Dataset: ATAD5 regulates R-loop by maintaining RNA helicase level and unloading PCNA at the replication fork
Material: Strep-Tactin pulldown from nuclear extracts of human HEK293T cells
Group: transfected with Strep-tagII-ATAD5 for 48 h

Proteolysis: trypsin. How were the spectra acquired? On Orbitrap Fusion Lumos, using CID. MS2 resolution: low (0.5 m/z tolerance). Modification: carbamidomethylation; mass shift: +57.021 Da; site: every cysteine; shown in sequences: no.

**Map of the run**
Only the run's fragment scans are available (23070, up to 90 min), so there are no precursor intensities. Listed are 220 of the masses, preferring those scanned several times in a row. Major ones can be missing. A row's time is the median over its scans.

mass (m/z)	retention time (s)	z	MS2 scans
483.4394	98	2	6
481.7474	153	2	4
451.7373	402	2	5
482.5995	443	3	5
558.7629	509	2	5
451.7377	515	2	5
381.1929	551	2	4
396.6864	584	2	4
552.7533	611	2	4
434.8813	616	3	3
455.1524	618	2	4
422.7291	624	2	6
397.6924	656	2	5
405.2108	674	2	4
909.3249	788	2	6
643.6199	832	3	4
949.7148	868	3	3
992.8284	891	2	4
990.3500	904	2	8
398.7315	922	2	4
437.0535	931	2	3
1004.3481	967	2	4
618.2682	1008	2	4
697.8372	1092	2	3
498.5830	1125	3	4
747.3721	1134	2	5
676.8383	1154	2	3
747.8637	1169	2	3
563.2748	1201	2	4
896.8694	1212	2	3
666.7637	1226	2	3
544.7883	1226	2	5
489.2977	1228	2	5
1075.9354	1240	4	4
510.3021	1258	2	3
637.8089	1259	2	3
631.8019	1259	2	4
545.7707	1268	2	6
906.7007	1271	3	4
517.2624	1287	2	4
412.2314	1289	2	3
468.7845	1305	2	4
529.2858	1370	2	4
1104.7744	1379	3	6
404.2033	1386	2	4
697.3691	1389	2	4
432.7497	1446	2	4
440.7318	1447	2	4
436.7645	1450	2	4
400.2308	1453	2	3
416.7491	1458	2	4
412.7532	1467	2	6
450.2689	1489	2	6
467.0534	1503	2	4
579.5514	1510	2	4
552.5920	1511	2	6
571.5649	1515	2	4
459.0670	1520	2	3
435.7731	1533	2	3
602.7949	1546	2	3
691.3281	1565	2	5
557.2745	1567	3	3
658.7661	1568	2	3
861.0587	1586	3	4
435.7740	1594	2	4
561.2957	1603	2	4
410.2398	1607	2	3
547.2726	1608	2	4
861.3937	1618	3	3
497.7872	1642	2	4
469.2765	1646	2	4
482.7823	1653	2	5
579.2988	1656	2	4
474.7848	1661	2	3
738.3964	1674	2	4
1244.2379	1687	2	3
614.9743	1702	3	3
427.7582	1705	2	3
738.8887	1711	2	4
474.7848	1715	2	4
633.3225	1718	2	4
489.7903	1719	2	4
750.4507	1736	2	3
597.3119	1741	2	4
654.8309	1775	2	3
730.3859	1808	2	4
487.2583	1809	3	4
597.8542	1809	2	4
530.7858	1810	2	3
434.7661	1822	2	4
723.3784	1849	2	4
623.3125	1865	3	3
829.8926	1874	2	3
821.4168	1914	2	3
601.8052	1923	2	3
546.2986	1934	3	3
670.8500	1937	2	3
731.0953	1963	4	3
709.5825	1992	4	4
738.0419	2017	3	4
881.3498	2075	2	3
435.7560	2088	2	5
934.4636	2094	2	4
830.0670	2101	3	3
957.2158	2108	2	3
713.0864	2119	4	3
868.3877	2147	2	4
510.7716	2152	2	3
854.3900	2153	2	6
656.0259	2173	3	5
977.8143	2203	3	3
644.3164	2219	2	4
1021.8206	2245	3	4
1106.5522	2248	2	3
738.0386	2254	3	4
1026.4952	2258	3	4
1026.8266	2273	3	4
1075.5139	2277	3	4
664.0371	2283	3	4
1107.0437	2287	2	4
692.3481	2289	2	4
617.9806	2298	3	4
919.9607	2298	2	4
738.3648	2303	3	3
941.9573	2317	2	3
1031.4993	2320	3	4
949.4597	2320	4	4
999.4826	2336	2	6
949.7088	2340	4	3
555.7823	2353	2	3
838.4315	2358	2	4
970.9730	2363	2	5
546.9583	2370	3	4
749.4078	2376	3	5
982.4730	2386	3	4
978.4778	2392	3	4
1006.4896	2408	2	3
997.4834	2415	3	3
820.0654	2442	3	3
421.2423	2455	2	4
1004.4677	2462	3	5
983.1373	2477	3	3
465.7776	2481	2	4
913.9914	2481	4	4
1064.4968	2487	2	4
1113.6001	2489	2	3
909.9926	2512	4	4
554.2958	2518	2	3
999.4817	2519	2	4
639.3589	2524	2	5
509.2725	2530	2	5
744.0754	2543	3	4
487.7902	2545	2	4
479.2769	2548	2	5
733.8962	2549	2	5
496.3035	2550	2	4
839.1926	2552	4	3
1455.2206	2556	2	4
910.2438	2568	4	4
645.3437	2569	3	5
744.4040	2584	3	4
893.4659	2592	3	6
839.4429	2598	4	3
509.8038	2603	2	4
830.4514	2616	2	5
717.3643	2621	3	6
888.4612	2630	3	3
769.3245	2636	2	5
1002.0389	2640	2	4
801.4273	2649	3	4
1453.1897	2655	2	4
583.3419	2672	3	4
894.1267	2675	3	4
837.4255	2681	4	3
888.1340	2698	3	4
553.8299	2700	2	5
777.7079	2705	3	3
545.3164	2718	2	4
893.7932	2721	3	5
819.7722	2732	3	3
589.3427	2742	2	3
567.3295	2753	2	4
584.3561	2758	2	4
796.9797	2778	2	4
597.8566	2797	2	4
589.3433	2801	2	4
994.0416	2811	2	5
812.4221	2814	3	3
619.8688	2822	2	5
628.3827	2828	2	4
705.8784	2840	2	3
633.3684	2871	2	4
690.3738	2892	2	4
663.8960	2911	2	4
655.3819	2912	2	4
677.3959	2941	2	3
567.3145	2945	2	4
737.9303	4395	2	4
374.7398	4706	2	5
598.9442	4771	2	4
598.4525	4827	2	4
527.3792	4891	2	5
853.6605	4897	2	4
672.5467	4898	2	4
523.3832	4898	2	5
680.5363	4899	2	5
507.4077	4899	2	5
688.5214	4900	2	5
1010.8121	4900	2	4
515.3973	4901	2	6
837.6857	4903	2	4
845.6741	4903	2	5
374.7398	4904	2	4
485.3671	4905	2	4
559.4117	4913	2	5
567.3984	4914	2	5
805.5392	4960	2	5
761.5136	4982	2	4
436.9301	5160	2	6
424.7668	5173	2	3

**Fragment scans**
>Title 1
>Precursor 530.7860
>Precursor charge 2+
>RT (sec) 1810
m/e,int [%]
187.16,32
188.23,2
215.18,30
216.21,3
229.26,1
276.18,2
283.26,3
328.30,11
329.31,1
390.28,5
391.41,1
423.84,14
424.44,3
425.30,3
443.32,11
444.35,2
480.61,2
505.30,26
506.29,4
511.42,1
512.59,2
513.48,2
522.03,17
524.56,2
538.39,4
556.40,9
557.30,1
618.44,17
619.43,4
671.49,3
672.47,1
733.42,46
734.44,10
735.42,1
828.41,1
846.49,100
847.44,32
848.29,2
Possible peptides:
#1 TLLDIDNTR | 99%
Source protein: Keratin, type I cytoskeletal 9 (KRT9, P35527) (or a close relative), a common contaminant
Assignments: y2 276.18, y3 390.28, y4 505.30, y5 618.44, y6 733.42, y7 846.49, y7(2+) 423.84, b2 215.18, b3 328.30, b4 443.32, b5 556.40, b6 671.49, b4-18 425.30, b5-18 538.39, a2 187.16, precursor-18(2+) 522.03, y3 M+1 391.41, b4 M+1 444.35, y4 M+1 506.29, b5 M+1 557.30, y5 M+1 619.43, b6 M+1 672.47, y6 M+1 734.44, y7 M+1 847.44

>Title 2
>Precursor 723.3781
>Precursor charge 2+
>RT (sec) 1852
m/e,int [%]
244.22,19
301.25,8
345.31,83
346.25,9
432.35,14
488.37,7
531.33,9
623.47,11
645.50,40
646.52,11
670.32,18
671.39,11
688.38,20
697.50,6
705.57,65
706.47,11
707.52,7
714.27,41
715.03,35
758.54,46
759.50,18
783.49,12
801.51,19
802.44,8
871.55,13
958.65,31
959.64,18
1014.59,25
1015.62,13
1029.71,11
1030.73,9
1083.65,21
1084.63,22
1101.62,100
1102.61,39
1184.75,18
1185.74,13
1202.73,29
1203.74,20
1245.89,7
Possible peptides:
#1 AESEASLLNVSTPK | 99%
Source protein: ATPase family AAA domain-containing protein 5 (ATAD5, Q96QE3)
Assignments: y2 244.22, y3 345.31, y4 432.35, y5 531.33, y6 645.50, y7 758.54, y8 871.55, y9 958.65, y10 1029.71, y12 1245.89, y12(2+) 623.47, b5 488.37, b7 688.38, b8 801.51, b10 1014.59, b11 1101.62, b12 1202.73, b7-18 670.32, b8-18 783.49, b11-18 1083.65, b11-17 1084.63, b12-18 1184.75, precursor-18(2+) 714.27, y6 M+1 646.52, y7 M+1 759.50, b8 M+1 802.44, y9 M+1 959.64, b10 M+1 1015.62, y10 M+1 1030.73, b11 M+1 1102.61, b12-18 M+1 1185.74, b12 M+1 1203.74

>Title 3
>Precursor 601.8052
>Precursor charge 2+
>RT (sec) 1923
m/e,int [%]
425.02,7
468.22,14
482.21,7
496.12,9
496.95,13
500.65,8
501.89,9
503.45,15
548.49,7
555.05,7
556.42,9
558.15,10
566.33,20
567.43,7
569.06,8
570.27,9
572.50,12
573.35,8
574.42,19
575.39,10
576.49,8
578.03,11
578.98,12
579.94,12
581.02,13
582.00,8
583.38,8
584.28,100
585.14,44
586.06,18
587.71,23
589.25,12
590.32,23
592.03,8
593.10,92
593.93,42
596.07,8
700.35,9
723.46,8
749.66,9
Possible peptides:
#1 SLEDALAEAQR | 60%
Source protein: Structural maintenance of chromosomes protein 2 (SMC2, O95347), if the peptide is right
Assignments: y4 503.45, y5 574.42, b7 700.35, precursor-18(2+) 593.10

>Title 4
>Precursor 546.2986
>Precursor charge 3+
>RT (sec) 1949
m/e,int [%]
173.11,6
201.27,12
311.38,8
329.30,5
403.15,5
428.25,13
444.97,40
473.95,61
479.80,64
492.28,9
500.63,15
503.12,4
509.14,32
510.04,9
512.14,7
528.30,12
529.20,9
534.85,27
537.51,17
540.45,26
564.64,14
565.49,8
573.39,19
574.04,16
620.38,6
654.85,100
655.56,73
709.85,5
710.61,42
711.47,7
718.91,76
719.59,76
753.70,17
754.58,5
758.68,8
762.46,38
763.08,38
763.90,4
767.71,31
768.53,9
Possible peptides:
#1 LSQYQEPLHLPGVR | 99%
Source protein: Propionyl-CoA carboxylase alpha chain, mitochondrial (PCCA, P05165)
Assignments: y4 428.25, y8(2+) 444.97, y10(2+) 573.39, y11(2+) 654.85, y12(2+) 718.91, y12(3+) 479.80, y13(2+) 762.46, b2 201.27, b3 329.30, b4 492.28, b5 620.38, y12-18(2+) 709.85, a2 173.11

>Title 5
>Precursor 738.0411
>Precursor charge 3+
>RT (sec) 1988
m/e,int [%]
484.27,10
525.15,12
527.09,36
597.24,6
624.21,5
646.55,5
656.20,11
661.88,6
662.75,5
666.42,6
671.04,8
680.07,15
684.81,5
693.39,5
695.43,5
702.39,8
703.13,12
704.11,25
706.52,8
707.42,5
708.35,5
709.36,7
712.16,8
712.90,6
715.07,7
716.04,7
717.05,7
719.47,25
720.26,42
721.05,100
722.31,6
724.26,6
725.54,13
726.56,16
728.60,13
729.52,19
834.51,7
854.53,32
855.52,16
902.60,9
Possible peptides:
#1 SKELTTEIDNNIEQISSYK | 90%
Source protein: Keratin, type I cytoskeletal 10 (KRT10, P13645) (or a close relative), a common contaminant
Assignments: y4 484.27, y6 725.54, y7 854.53, y11(2+) 656.20, b8 902.60, b12(2+) 680.07, b12-18(2+) 671.04, y7 M+1 855.52

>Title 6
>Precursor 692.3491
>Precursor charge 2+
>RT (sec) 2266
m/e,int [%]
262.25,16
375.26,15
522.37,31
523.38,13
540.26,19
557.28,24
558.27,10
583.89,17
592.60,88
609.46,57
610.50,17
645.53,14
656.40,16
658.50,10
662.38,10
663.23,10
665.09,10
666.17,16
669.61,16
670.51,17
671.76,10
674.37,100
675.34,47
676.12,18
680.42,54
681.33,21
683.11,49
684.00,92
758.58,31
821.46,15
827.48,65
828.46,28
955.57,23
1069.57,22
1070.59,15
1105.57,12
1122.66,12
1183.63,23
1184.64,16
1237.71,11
Possible peptides:
#1 SLNNQFASFIDK | 99%
Source protein: Keratin, type II cytoskeletal 1 (KRT1, P04264) (or a close relative), a common contaminant
Assignments: y2 262.25, y3 375.26, y4 522.37, y5 609.46, y6 680.42, y7 827.48, y8 955.57, y9 1069.57, y10 1183.63, y10(2+) 592.60, b5 557.28, b10 1122.66, b11 1237.71, y6-18 662.38, b5-17 540.26, b10-17 1105.57, precursor-18(2+) 683.11, y4 M+1 523.38, b5 M+1 558.27, y5 M+1 610.50, y6 M+1 681.33, y7 M+1 828.46, y9 M+1 1070.59, y10 M+1 1184.64

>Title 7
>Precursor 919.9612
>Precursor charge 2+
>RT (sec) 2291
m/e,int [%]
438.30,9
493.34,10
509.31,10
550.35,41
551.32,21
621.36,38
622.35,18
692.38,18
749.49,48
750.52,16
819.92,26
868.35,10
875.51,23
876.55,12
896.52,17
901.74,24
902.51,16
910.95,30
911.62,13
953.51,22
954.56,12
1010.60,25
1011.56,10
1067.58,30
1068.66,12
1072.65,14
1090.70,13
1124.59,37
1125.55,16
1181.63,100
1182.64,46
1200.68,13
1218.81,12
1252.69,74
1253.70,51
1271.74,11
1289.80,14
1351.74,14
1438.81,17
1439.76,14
Possible peptides:
#1 SISISVAGGGGGFGAAGGFGGR | 99%
Source protein: Keratin, type II cytoskeletal 2 epidermal (KRT2, P35908) (or a close relative), a common contaminant
Assignments: y5 493.34, y6 550.35, y7 621.36, y8 692.38, y9 749.49, y10 896.52, y11 953.51, y12 1010.60, y13 1067.58, y14 1124.59, y15 1181.63, y16 1252.69, y17 1351.74, y18 1438.81, y20(2+) 819.92, b13 1090.70, b15 1218.81, b16 1289.80, b13-18 1072.65, b15-18 1200.68, b16-18 1271.74, precursor-18(2+) 910.95, y7 M+1 622.35, y9 M+1 750.52, y11 M+1 954.56, y12 M+1 1011.56, y13 M+1 1068.66, y14 M+1 1125.55, y15 M+1 1182.64, y16 M+1 1253.70, y18 M+1 1439.76

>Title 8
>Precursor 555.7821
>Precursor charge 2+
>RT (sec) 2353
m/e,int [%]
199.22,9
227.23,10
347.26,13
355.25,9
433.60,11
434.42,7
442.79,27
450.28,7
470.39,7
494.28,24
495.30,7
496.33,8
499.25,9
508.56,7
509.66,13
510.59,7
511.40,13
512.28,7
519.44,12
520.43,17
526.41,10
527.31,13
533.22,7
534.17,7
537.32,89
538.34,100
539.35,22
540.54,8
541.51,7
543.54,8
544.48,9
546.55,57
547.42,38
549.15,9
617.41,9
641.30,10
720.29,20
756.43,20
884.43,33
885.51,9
Possible peptides:
#1 LLQDFFN[Deamidated]GR | 90%
Source protein: Heat shock 70 kDa protein 1A (HSPA1A, P0DMV8)
Assignments: y3 347.26, y4 494.28, y5 641.30, y6 756.43, y7 884.43, y7(2+) 442.79, y8(2+) 499.25, b2 227.23, b3 355.25, b4 470.39, b5 617.41, a2 199.22, precursor-18(2+) 546.55, y4 M+1 495.30, y7 M+1 885.51

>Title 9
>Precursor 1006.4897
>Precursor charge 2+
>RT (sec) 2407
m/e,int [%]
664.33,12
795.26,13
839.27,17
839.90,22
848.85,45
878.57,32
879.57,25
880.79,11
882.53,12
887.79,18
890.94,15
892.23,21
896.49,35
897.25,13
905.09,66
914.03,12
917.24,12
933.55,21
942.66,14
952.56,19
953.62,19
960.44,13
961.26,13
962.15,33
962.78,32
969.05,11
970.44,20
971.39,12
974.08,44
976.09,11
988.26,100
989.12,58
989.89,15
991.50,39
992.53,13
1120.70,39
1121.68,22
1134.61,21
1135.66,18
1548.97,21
Possible peptides:
#1 LGEHNIDVLEGNEQFINA | 90%
Source protein: Trypsin (P00761, Sus scrofa), a common contaminant
Assignments: y10 1134.61, b6 664.33, b8 878.57, b9 991.50, b10 1120.70, b14 1548.97, b16(2+) 905.09, b17(2+) 962.15, b9 M+1 992.53, b10 M+1 1121.68, y10 M+1 1135.66

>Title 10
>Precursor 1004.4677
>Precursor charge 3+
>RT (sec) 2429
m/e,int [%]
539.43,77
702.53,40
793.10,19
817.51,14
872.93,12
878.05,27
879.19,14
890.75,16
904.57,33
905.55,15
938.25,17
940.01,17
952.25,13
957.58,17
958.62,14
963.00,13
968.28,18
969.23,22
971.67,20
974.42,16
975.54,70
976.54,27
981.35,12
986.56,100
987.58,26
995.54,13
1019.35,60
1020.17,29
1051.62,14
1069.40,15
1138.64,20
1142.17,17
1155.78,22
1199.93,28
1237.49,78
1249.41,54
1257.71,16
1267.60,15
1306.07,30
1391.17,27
Possible peptides:
#1 SGDAAIVDM[Oxidation]VPGKPMCVESFSDYPPLGR | 90%
Source protein: Elongation factor 1-alpha 1 (EEF1A1, P68104) (or a close relative)
Assignments: y5 539.43, y6 702.53, y7 817.51, y8 904.57, y9 1051.62, y10 1138.64, y11 1267.60, y15(2+) 878.05, y18(2+) 1019.35, y20(2+) 1142.17, y21(2+) 1199.93, y22(2+) 1249.41, y23(2+) 1306.07, b10 975.54, b13 1257.71, b17(2+) 872.93, b19(2+) 981.35, b22(2+) 1155.78, b23(2+) 1237.49, b10-18 957.58, y8 M+1 905.55, b10 M+1 976.54

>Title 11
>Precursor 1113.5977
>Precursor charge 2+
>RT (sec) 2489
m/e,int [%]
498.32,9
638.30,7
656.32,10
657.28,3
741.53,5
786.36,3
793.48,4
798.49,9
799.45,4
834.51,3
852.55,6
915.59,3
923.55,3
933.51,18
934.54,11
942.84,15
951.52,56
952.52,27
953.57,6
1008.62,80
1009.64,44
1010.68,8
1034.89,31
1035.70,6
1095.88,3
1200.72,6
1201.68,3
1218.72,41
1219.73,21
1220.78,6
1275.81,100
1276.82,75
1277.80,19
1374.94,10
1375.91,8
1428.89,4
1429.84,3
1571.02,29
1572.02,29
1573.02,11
Possible peptides:
#1 ASPSPTDPVVPAVPIGPPPAGFR | 90%
Source protein: Pyruvate carboxylase, mitochondrial (PC, P11498)
Assignments: y7 741.53, y8 798.49, y10 1008.62, y13 1275.81, y14 1374.94, y16 1571.02, y19(2+) 942.84, y21(2+) 1034.89, b7 656.32, b9 852.55, b10 951.52, b13 1218.72, b15 1428.89, b7-18 638.30, b9-18 834.51, b10-18 933.51, b13-18 1200.72, a10 923.55, b7 M+1 657.28, y8 M+1 799.45, b10-18 M+1 934.54, b10 M+1 952.52, y10 M+1 1009.64, b13 M+1 1219.73, y13 M+1 1276.82, y14 M+1 1375.91, b15 M+1 1429.84, y16 M+1 1572.02

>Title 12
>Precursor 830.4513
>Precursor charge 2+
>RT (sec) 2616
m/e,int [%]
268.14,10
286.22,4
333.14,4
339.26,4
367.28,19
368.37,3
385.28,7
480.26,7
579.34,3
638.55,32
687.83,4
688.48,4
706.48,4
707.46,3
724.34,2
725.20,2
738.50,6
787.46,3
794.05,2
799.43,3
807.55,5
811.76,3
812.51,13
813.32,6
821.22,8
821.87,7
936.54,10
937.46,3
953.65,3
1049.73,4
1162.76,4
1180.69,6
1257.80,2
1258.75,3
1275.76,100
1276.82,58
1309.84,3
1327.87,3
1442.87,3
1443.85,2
Possible peptides:
#1 ALTVPELTQQVFDAK | 99%
Source protein: Tubulin beta chain (TUBB, P07437)
Assignments: y3 333.14, y4 480.26, y5 579.34, y8 936.54, y9 1049.73, y11 1275.76, y11(2+) 638.55, y12(2+) 687.83, y13(2+) 738.50, b3 286.22, b4 385.28, b7 724.34, b9 953.65, b11 1180.69, b12 1327.87, b13 1442.87, y11-18 1257.80, y11-17 1258.75, b3-18 268.14, b4-18 367.28, b7-18 706.48, b8-18 807.55, b11-18 1162.76, b12-18 1309.84, b4-18 M+1 368.37, y8 M+1 937.46, y11 M+1 1276.82, b13 M+1 1443.85

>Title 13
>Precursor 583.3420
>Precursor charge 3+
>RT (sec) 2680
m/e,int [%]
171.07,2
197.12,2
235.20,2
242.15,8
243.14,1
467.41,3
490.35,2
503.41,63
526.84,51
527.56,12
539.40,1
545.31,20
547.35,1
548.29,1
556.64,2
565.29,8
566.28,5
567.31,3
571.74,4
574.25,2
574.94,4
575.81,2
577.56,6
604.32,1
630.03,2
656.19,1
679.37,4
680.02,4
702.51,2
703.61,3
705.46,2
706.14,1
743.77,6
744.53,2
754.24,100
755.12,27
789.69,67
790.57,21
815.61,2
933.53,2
Possible peptides:
#1 DFKVVLLTEVDKLTK | 90%
Source protein: Replication factor C subunit 3 (RFC3, P40938)
Assignments: y6 703.61, y8 933.53, y8(2+) 467.41, y11(2+) 630.03, y12(2+) 679.37, y13(2+) 743.77, y14(3+) 545.31, b6 702.51, b7 815.61, precursor-18(3+) 577.56

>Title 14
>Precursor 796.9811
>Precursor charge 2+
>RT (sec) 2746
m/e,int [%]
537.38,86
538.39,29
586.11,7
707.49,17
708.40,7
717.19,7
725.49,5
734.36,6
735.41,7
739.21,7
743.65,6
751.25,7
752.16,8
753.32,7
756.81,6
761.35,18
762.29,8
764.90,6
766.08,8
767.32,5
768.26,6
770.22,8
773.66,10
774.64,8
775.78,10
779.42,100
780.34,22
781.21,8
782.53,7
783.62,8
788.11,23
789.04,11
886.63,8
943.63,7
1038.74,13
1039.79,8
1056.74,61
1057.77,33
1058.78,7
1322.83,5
Possible peptides:
#1 LLGQFTLIGIPPAPR | 90%
Source protein: Stress-70 protein, mitochondrial (HSPA9, P38646)
Assignments: y5 537.38, y7 707.49, b7 773.66, b8 886.63, b9 943.63, b10 1056.74, b10-18 1038.74, precursor-18(2+) 788.11, y5 M+1 538.39, y7 M+1 708.40, b10-18 M+1 1039.79, b10 M+1 1057.77

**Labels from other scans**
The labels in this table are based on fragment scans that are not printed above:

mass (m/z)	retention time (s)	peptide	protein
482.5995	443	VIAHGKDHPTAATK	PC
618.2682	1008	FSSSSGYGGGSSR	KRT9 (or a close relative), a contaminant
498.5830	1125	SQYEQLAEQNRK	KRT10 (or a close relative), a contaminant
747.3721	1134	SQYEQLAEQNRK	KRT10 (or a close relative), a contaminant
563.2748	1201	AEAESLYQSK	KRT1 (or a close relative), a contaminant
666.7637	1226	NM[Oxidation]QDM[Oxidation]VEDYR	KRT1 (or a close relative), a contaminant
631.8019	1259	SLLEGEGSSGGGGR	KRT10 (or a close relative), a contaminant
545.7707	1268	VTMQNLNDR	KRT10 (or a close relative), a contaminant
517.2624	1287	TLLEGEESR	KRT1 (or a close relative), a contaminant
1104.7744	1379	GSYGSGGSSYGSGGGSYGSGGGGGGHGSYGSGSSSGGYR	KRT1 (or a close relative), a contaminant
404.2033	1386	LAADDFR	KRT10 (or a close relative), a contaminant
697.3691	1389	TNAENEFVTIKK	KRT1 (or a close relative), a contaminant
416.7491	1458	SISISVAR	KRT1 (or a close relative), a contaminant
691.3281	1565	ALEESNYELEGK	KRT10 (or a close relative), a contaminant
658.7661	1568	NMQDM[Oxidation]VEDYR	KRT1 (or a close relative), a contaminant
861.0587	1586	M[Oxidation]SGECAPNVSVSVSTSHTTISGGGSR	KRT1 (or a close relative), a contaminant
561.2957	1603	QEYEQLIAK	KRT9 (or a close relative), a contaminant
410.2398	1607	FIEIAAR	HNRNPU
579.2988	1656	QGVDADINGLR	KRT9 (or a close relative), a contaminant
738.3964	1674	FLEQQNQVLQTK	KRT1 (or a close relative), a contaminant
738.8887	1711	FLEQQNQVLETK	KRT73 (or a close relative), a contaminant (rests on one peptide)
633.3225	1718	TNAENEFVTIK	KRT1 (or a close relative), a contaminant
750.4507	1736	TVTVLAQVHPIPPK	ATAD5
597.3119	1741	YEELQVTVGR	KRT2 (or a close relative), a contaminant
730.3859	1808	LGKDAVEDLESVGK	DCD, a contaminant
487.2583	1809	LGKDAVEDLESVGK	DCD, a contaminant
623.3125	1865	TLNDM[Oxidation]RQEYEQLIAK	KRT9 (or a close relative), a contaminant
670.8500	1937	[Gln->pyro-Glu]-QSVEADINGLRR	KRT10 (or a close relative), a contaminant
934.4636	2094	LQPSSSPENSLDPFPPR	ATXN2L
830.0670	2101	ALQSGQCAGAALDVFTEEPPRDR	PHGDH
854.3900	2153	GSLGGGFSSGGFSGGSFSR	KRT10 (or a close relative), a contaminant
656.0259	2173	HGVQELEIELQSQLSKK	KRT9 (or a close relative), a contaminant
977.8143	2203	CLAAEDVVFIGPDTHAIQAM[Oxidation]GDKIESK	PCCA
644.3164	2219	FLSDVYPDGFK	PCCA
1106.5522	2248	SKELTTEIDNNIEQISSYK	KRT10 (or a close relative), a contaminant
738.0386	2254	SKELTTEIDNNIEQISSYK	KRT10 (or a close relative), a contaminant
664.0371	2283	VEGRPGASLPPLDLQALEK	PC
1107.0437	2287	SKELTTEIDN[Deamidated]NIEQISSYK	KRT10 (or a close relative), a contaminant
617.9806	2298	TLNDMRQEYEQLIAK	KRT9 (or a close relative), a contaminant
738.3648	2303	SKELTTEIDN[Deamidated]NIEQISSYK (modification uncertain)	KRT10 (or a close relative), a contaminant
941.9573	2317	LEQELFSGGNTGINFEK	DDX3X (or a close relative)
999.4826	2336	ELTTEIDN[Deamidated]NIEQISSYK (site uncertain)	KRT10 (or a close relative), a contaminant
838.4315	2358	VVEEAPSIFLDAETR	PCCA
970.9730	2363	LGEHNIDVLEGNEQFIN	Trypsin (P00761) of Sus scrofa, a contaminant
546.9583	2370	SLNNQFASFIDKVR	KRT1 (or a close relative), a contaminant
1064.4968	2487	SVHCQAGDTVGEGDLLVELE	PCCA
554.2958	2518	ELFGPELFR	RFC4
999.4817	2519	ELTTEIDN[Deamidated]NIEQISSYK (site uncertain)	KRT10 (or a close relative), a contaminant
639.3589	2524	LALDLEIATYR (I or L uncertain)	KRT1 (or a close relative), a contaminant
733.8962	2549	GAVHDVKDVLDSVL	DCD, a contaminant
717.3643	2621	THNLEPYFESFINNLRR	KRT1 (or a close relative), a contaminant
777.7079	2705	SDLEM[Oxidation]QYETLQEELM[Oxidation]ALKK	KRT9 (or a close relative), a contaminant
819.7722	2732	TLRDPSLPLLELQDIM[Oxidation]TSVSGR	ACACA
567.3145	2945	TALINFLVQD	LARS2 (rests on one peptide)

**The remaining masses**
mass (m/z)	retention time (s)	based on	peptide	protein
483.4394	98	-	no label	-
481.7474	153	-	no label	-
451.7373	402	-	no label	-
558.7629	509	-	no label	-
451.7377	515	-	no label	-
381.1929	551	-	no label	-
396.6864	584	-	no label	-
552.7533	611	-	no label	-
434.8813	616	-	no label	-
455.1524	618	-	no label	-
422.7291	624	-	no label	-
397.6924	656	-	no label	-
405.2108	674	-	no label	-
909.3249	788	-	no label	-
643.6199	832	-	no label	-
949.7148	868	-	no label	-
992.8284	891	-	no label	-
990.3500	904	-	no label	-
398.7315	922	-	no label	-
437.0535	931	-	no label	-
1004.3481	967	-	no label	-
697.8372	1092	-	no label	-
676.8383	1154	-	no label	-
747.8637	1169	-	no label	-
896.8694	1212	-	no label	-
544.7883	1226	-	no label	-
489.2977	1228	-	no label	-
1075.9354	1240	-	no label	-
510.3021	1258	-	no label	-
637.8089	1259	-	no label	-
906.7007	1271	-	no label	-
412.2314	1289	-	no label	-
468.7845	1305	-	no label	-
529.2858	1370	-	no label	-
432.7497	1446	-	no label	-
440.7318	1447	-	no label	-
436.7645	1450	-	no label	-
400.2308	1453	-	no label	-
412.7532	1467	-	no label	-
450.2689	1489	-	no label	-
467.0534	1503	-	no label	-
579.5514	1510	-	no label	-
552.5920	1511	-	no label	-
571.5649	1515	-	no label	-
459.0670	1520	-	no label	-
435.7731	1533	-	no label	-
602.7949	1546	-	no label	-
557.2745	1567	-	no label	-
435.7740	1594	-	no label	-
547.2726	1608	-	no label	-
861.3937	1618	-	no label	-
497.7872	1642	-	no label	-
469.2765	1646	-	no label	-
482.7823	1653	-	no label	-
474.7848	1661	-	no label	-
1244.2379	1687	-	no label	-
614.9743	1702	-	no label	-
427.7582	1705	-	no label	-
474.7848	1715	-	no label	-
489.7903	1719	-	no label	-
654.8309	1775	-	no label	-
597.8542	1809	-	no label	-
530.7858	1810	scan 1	TLLDIDNTR	KRT9 (or a close relative), a contaminant
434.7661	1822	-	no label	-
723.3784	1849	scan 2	AESEASLLNVSTPK	ATAD5
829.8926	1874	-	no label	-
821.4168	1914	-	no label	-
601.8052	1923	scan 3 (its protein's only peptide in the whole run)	SLEDALAEAQR (uncertain)	SMC2, if the peptide is right (rests on one peptide)
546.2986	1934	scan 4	LSQYQEPLHLPGVR	PCCA
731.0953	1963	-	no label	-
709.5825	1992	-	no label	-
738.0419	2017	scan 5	SKELTTEIDNNIEQISSYK	KRT10 (or a close relative), a contaminant
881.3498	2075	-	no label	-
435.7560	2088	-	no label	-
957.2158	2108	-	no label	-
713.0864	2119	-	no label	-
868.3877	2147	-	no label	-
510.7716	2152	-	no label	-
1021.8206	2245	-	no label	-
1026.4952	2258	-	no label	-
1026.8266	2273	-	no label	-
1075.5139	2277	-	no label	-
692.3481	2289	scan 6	SLNNQFASFIDK	KRT1 (or a close relative), a contaminant
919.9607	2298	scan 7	SISISVAGGGGGFGAAGGFGGR	KRT2 (or a close relative), a contaminant
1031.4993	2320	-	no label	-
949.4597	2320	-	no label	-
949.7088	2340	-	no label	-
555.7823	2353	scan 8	LLQDFFN[Deamidated]GR	HSPA1A
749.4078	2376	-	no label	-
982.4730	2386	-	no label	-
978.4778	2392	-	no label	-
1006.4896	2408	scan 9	LGEHNIDVLEGNEQFINA	Trypsin (P00761) of Sus scrofa, a contaminant
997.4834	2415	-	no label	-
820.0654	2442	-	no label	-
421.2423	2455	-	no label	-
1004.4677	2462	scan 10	SGDAAIVDM[Oxidation]VPGKPMCVESFSDYPPLGR	EEF1A1 (or a close relative)
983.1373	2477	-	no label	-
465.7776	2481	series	probably an ethoxylated polymer, one of a series with steps of C2H4O	-
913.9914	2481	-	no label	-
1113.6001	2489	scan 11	ASPSPTDPVVPAVPIGPPPAGFR	PC
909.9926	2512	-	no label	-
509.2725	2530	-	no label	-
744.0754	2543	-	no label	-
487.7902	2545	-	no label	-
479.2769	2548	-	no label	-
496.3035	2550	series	probably an ethoxylated polymer, one of a series with steps of C2H4O	-
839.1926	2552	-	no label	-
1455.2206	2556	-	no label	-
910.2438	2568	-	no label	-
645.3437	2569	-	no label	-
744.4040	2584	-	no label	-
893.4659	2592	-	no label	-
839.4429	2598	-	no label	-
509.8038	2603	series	probably an ethoxylated polymer, one of a series with steps of C2H4O	-
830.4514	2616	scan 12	ALTVPELTQQVFDAK	TUBB
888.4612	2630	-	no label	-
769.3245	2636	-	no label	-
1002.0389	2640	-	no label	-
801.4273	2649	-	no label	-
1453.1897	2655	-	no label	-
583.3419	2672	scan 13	DFKVVLLTEVDKLTK	RFC3
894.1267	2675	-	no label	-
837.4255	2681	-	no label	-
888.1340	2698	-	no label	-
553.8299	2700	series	probably an ethoxylated polymer, one of a series with steps of C2H4O	-
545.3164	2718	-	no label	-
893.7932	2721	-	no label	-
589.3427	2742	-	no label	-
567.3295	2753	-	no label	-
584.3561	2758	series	probably an ethoxylated polymer, one of a series with steps of C2H4O	-
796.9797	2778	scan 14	LLGQFTLIGIPPAPR	HSPA9
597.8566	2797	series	probably an ethoxylated polymer, one of a series with steps of C2H4O	-
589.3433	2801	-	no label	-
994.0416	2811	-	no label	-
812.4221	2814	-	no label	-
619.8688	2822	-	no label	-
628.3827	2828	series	probably an ethoxylated polymer, one of a series with steps of C2H4O	-
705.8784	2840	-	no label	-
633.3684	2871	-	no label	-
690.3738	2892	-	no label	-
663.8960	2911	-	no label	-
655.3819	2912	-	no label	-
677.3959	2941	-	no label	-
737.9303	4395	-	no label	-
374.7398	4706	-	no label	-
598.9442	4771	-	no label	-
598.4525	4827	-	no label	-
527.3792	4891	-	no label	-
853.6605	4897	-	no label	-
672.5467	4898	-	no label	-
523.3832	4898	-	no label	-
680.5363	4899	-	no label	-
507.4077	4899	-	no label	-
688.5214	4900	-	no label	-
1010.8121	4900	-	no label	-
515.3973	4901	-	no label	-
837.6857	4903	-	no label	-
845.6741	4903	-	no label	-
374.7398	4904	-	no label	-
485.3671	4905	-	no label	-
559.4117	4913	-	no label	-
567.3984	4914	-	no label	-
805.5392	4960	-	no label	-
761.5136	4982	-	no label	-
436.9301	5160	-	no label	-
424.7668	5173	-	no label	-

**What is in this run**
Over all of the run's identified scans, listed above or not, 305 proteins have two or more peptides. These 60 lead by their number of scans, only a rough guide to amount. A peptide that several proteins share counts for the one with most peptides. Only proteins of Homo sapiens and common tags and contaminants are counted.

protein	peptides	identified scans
Keratin, type II cytoskeletal 1 (KRT1, P04264), a common contaminant	75	279
Keratin, type I cytoskeletal 9 (KRT9, P35527), a common contaminant	56	207
ATPase family AAA domain-containing protein 5 (ATAD5, Q96QE3)	100	174
Keratin, type I cytoskeletal 10 (KRT10, P13645), a common contaminant	51	154
Acetyl-CoA carboxylase 1 (ACACA, Q13085)	91	150
Keratin, type II cytoskeletal 2 epidermal (KRT2, P35908), a common contaminant	54	125
Trypsin (P00761, Sus scrofa), a common contaminant	12	122
Pyruvate carboxylase, mitochondrial (PC, P11498)	55	108
Propionyl-CoA carboxylase alpha chain, mitochondrial (PCCA, P05165)	41	96
Heterogeneous nuclear ribonucleoprotein M (HNRNPM, P52272)	36	68
Heat shock cognate 71 kDa protein (HSPA8, P11142)	27	56
Propionyl-CoA carboxylase beta chain, mitochondrial (PCCB, P05166)	27	48
Keratin, type I cytoskeletal 14 (KRT14, P02533), a common contaminant	26	46
Replication factor C subunit 4 (RFC4, P35249)	27	44
DNA-dependent protein kinase catalytic subunit (PRKDC, P78527)	41	43
Replication factor C subunit 2 (RFC2, P35250)	21	43
Keratin, type II cytoskeletal 5 (KRT5, P13647), a common contaminant	28	42
Double-stranded RNA-specific adenosine deaminase (ADAR, P55265)	28	41
Heat shock 70 kDa protein 1A (HSPA1A, P0DMV8)	21	40
Probable ATP-dependent RNA helicase DDX5 (DDX5, P17844)	26	36
DNA replication licensing factor MCM3 (MCM3, P25205)	27	35
Desmoplakin (DSP, P15924)	30	34
Stress-70 protein, mitochondrial (HSPA9, P38646)	19	34
Elongation factor 1-alpha 1 (EEF1A1, P68104) (or a close relative)	13	32
Succinate dehydrogenase [ubiquinone] flavoprotein subunit, mitochondrial (SDHA, P31040)	22	31
Polypyrimidine tract-binding protein 1 (PTBP1, P26599)	15	31
Heterogeneous nuclear ribonucleoprotein U (HNRNPU, Q00839)	17	29
Annexin A2 (ANXA2, P07355)	20	28
Replication factor C subunit 5 (RFC5, P40937)	16	28
Methylcrotonoyl-CoA carboxylase beta chain, mitochondrial (MCCC2, Q9HCC0)	20	27
Actin, cytoplasmic 2 (ACTG1, P63261)	17	27
DNA replication licensing factor MCM5 (MCM5, P33992)	17	26
Ataxin-2-like protein (ATXN2L, Q8WWM7)	15	26
Poly [ADP-ribose] polymerase 1 (PARP1, P09874)	19	25
Keratin, type II cytoskeletal 6A (KRT6A, P02538), a common contaminant	20	24
Desmoglein-1 (DSG1, Q02413), a common contaminant	15	24
60 kDa heat shock protein, mitochondrial (HSPD1, P10809)	17	23
Tubulin beta-4B chain (TUBB4B, P68371)	13	23
Nuclear pore complex protein Nup155 (NUP155, O75694)	17	22
Replication factor C subunit 3 (RFC3, P40938)	14	22
WD repeat-containing protein 48 (WDR48, Q8TAF3)	17	21
Heterogeneous nuclear ribonucleoprotein H (HNRNPH1, P31943)	14	21
ATP-dependent RNA helicase DDX3X (DDX3X, O00571)	18	20
Keratin, type II cuticular Hb6 (KRT86, O43790), a common contaminant	17	20
Albumin (ALB, P02769, Bos taurus), a common contaminant	13	20
Poly(rC)-binding protein 1 (PCBP1, Q15365)	10	20
Heterogeneous nuclear ribonucleoprotein K (HNRNPK, P61978)	14	19
Protein RCC2 (RCC2, Q9P258)	14	19
ATP-dependent RNA helicase DHX15 (DHX15, O43143)	14	17
Junction plakoglobin (JUP, P14923)	13	17
Keratin, type I cytoskeletal 16 (KRT16, P08779), a common contaminant	13	17
Hornerin (HRNR, Q86YZ3), a common contaminant	12	17
Methylcrotonoyl-CoA carboxylase subunit alpha, mitochondrial (MCCC1, Q96RQ3)	14	16
Far upstream element-binding protein 2 (KHSRP, Q92945)	13	16
Dermcidin (DCD, P81605), a common contaminant	8	16
Keratinocyte proline-rich protein (KPRP, Q5T749), a common contaminant	12	15
C-1-tetrahydrofolate synthase, cytoplasmic (MTHFD1, P11586)	14	14
Filaggrin-2 (FLG2, Q5D862), a common contaminant	9	14
Glyceraldehyde-3-phosphate dehydrogenase (GAPDH, P04406)	10	13
Tubulin alpha-1B chain (TUBA1B, P68363) (or a close relative)	9	13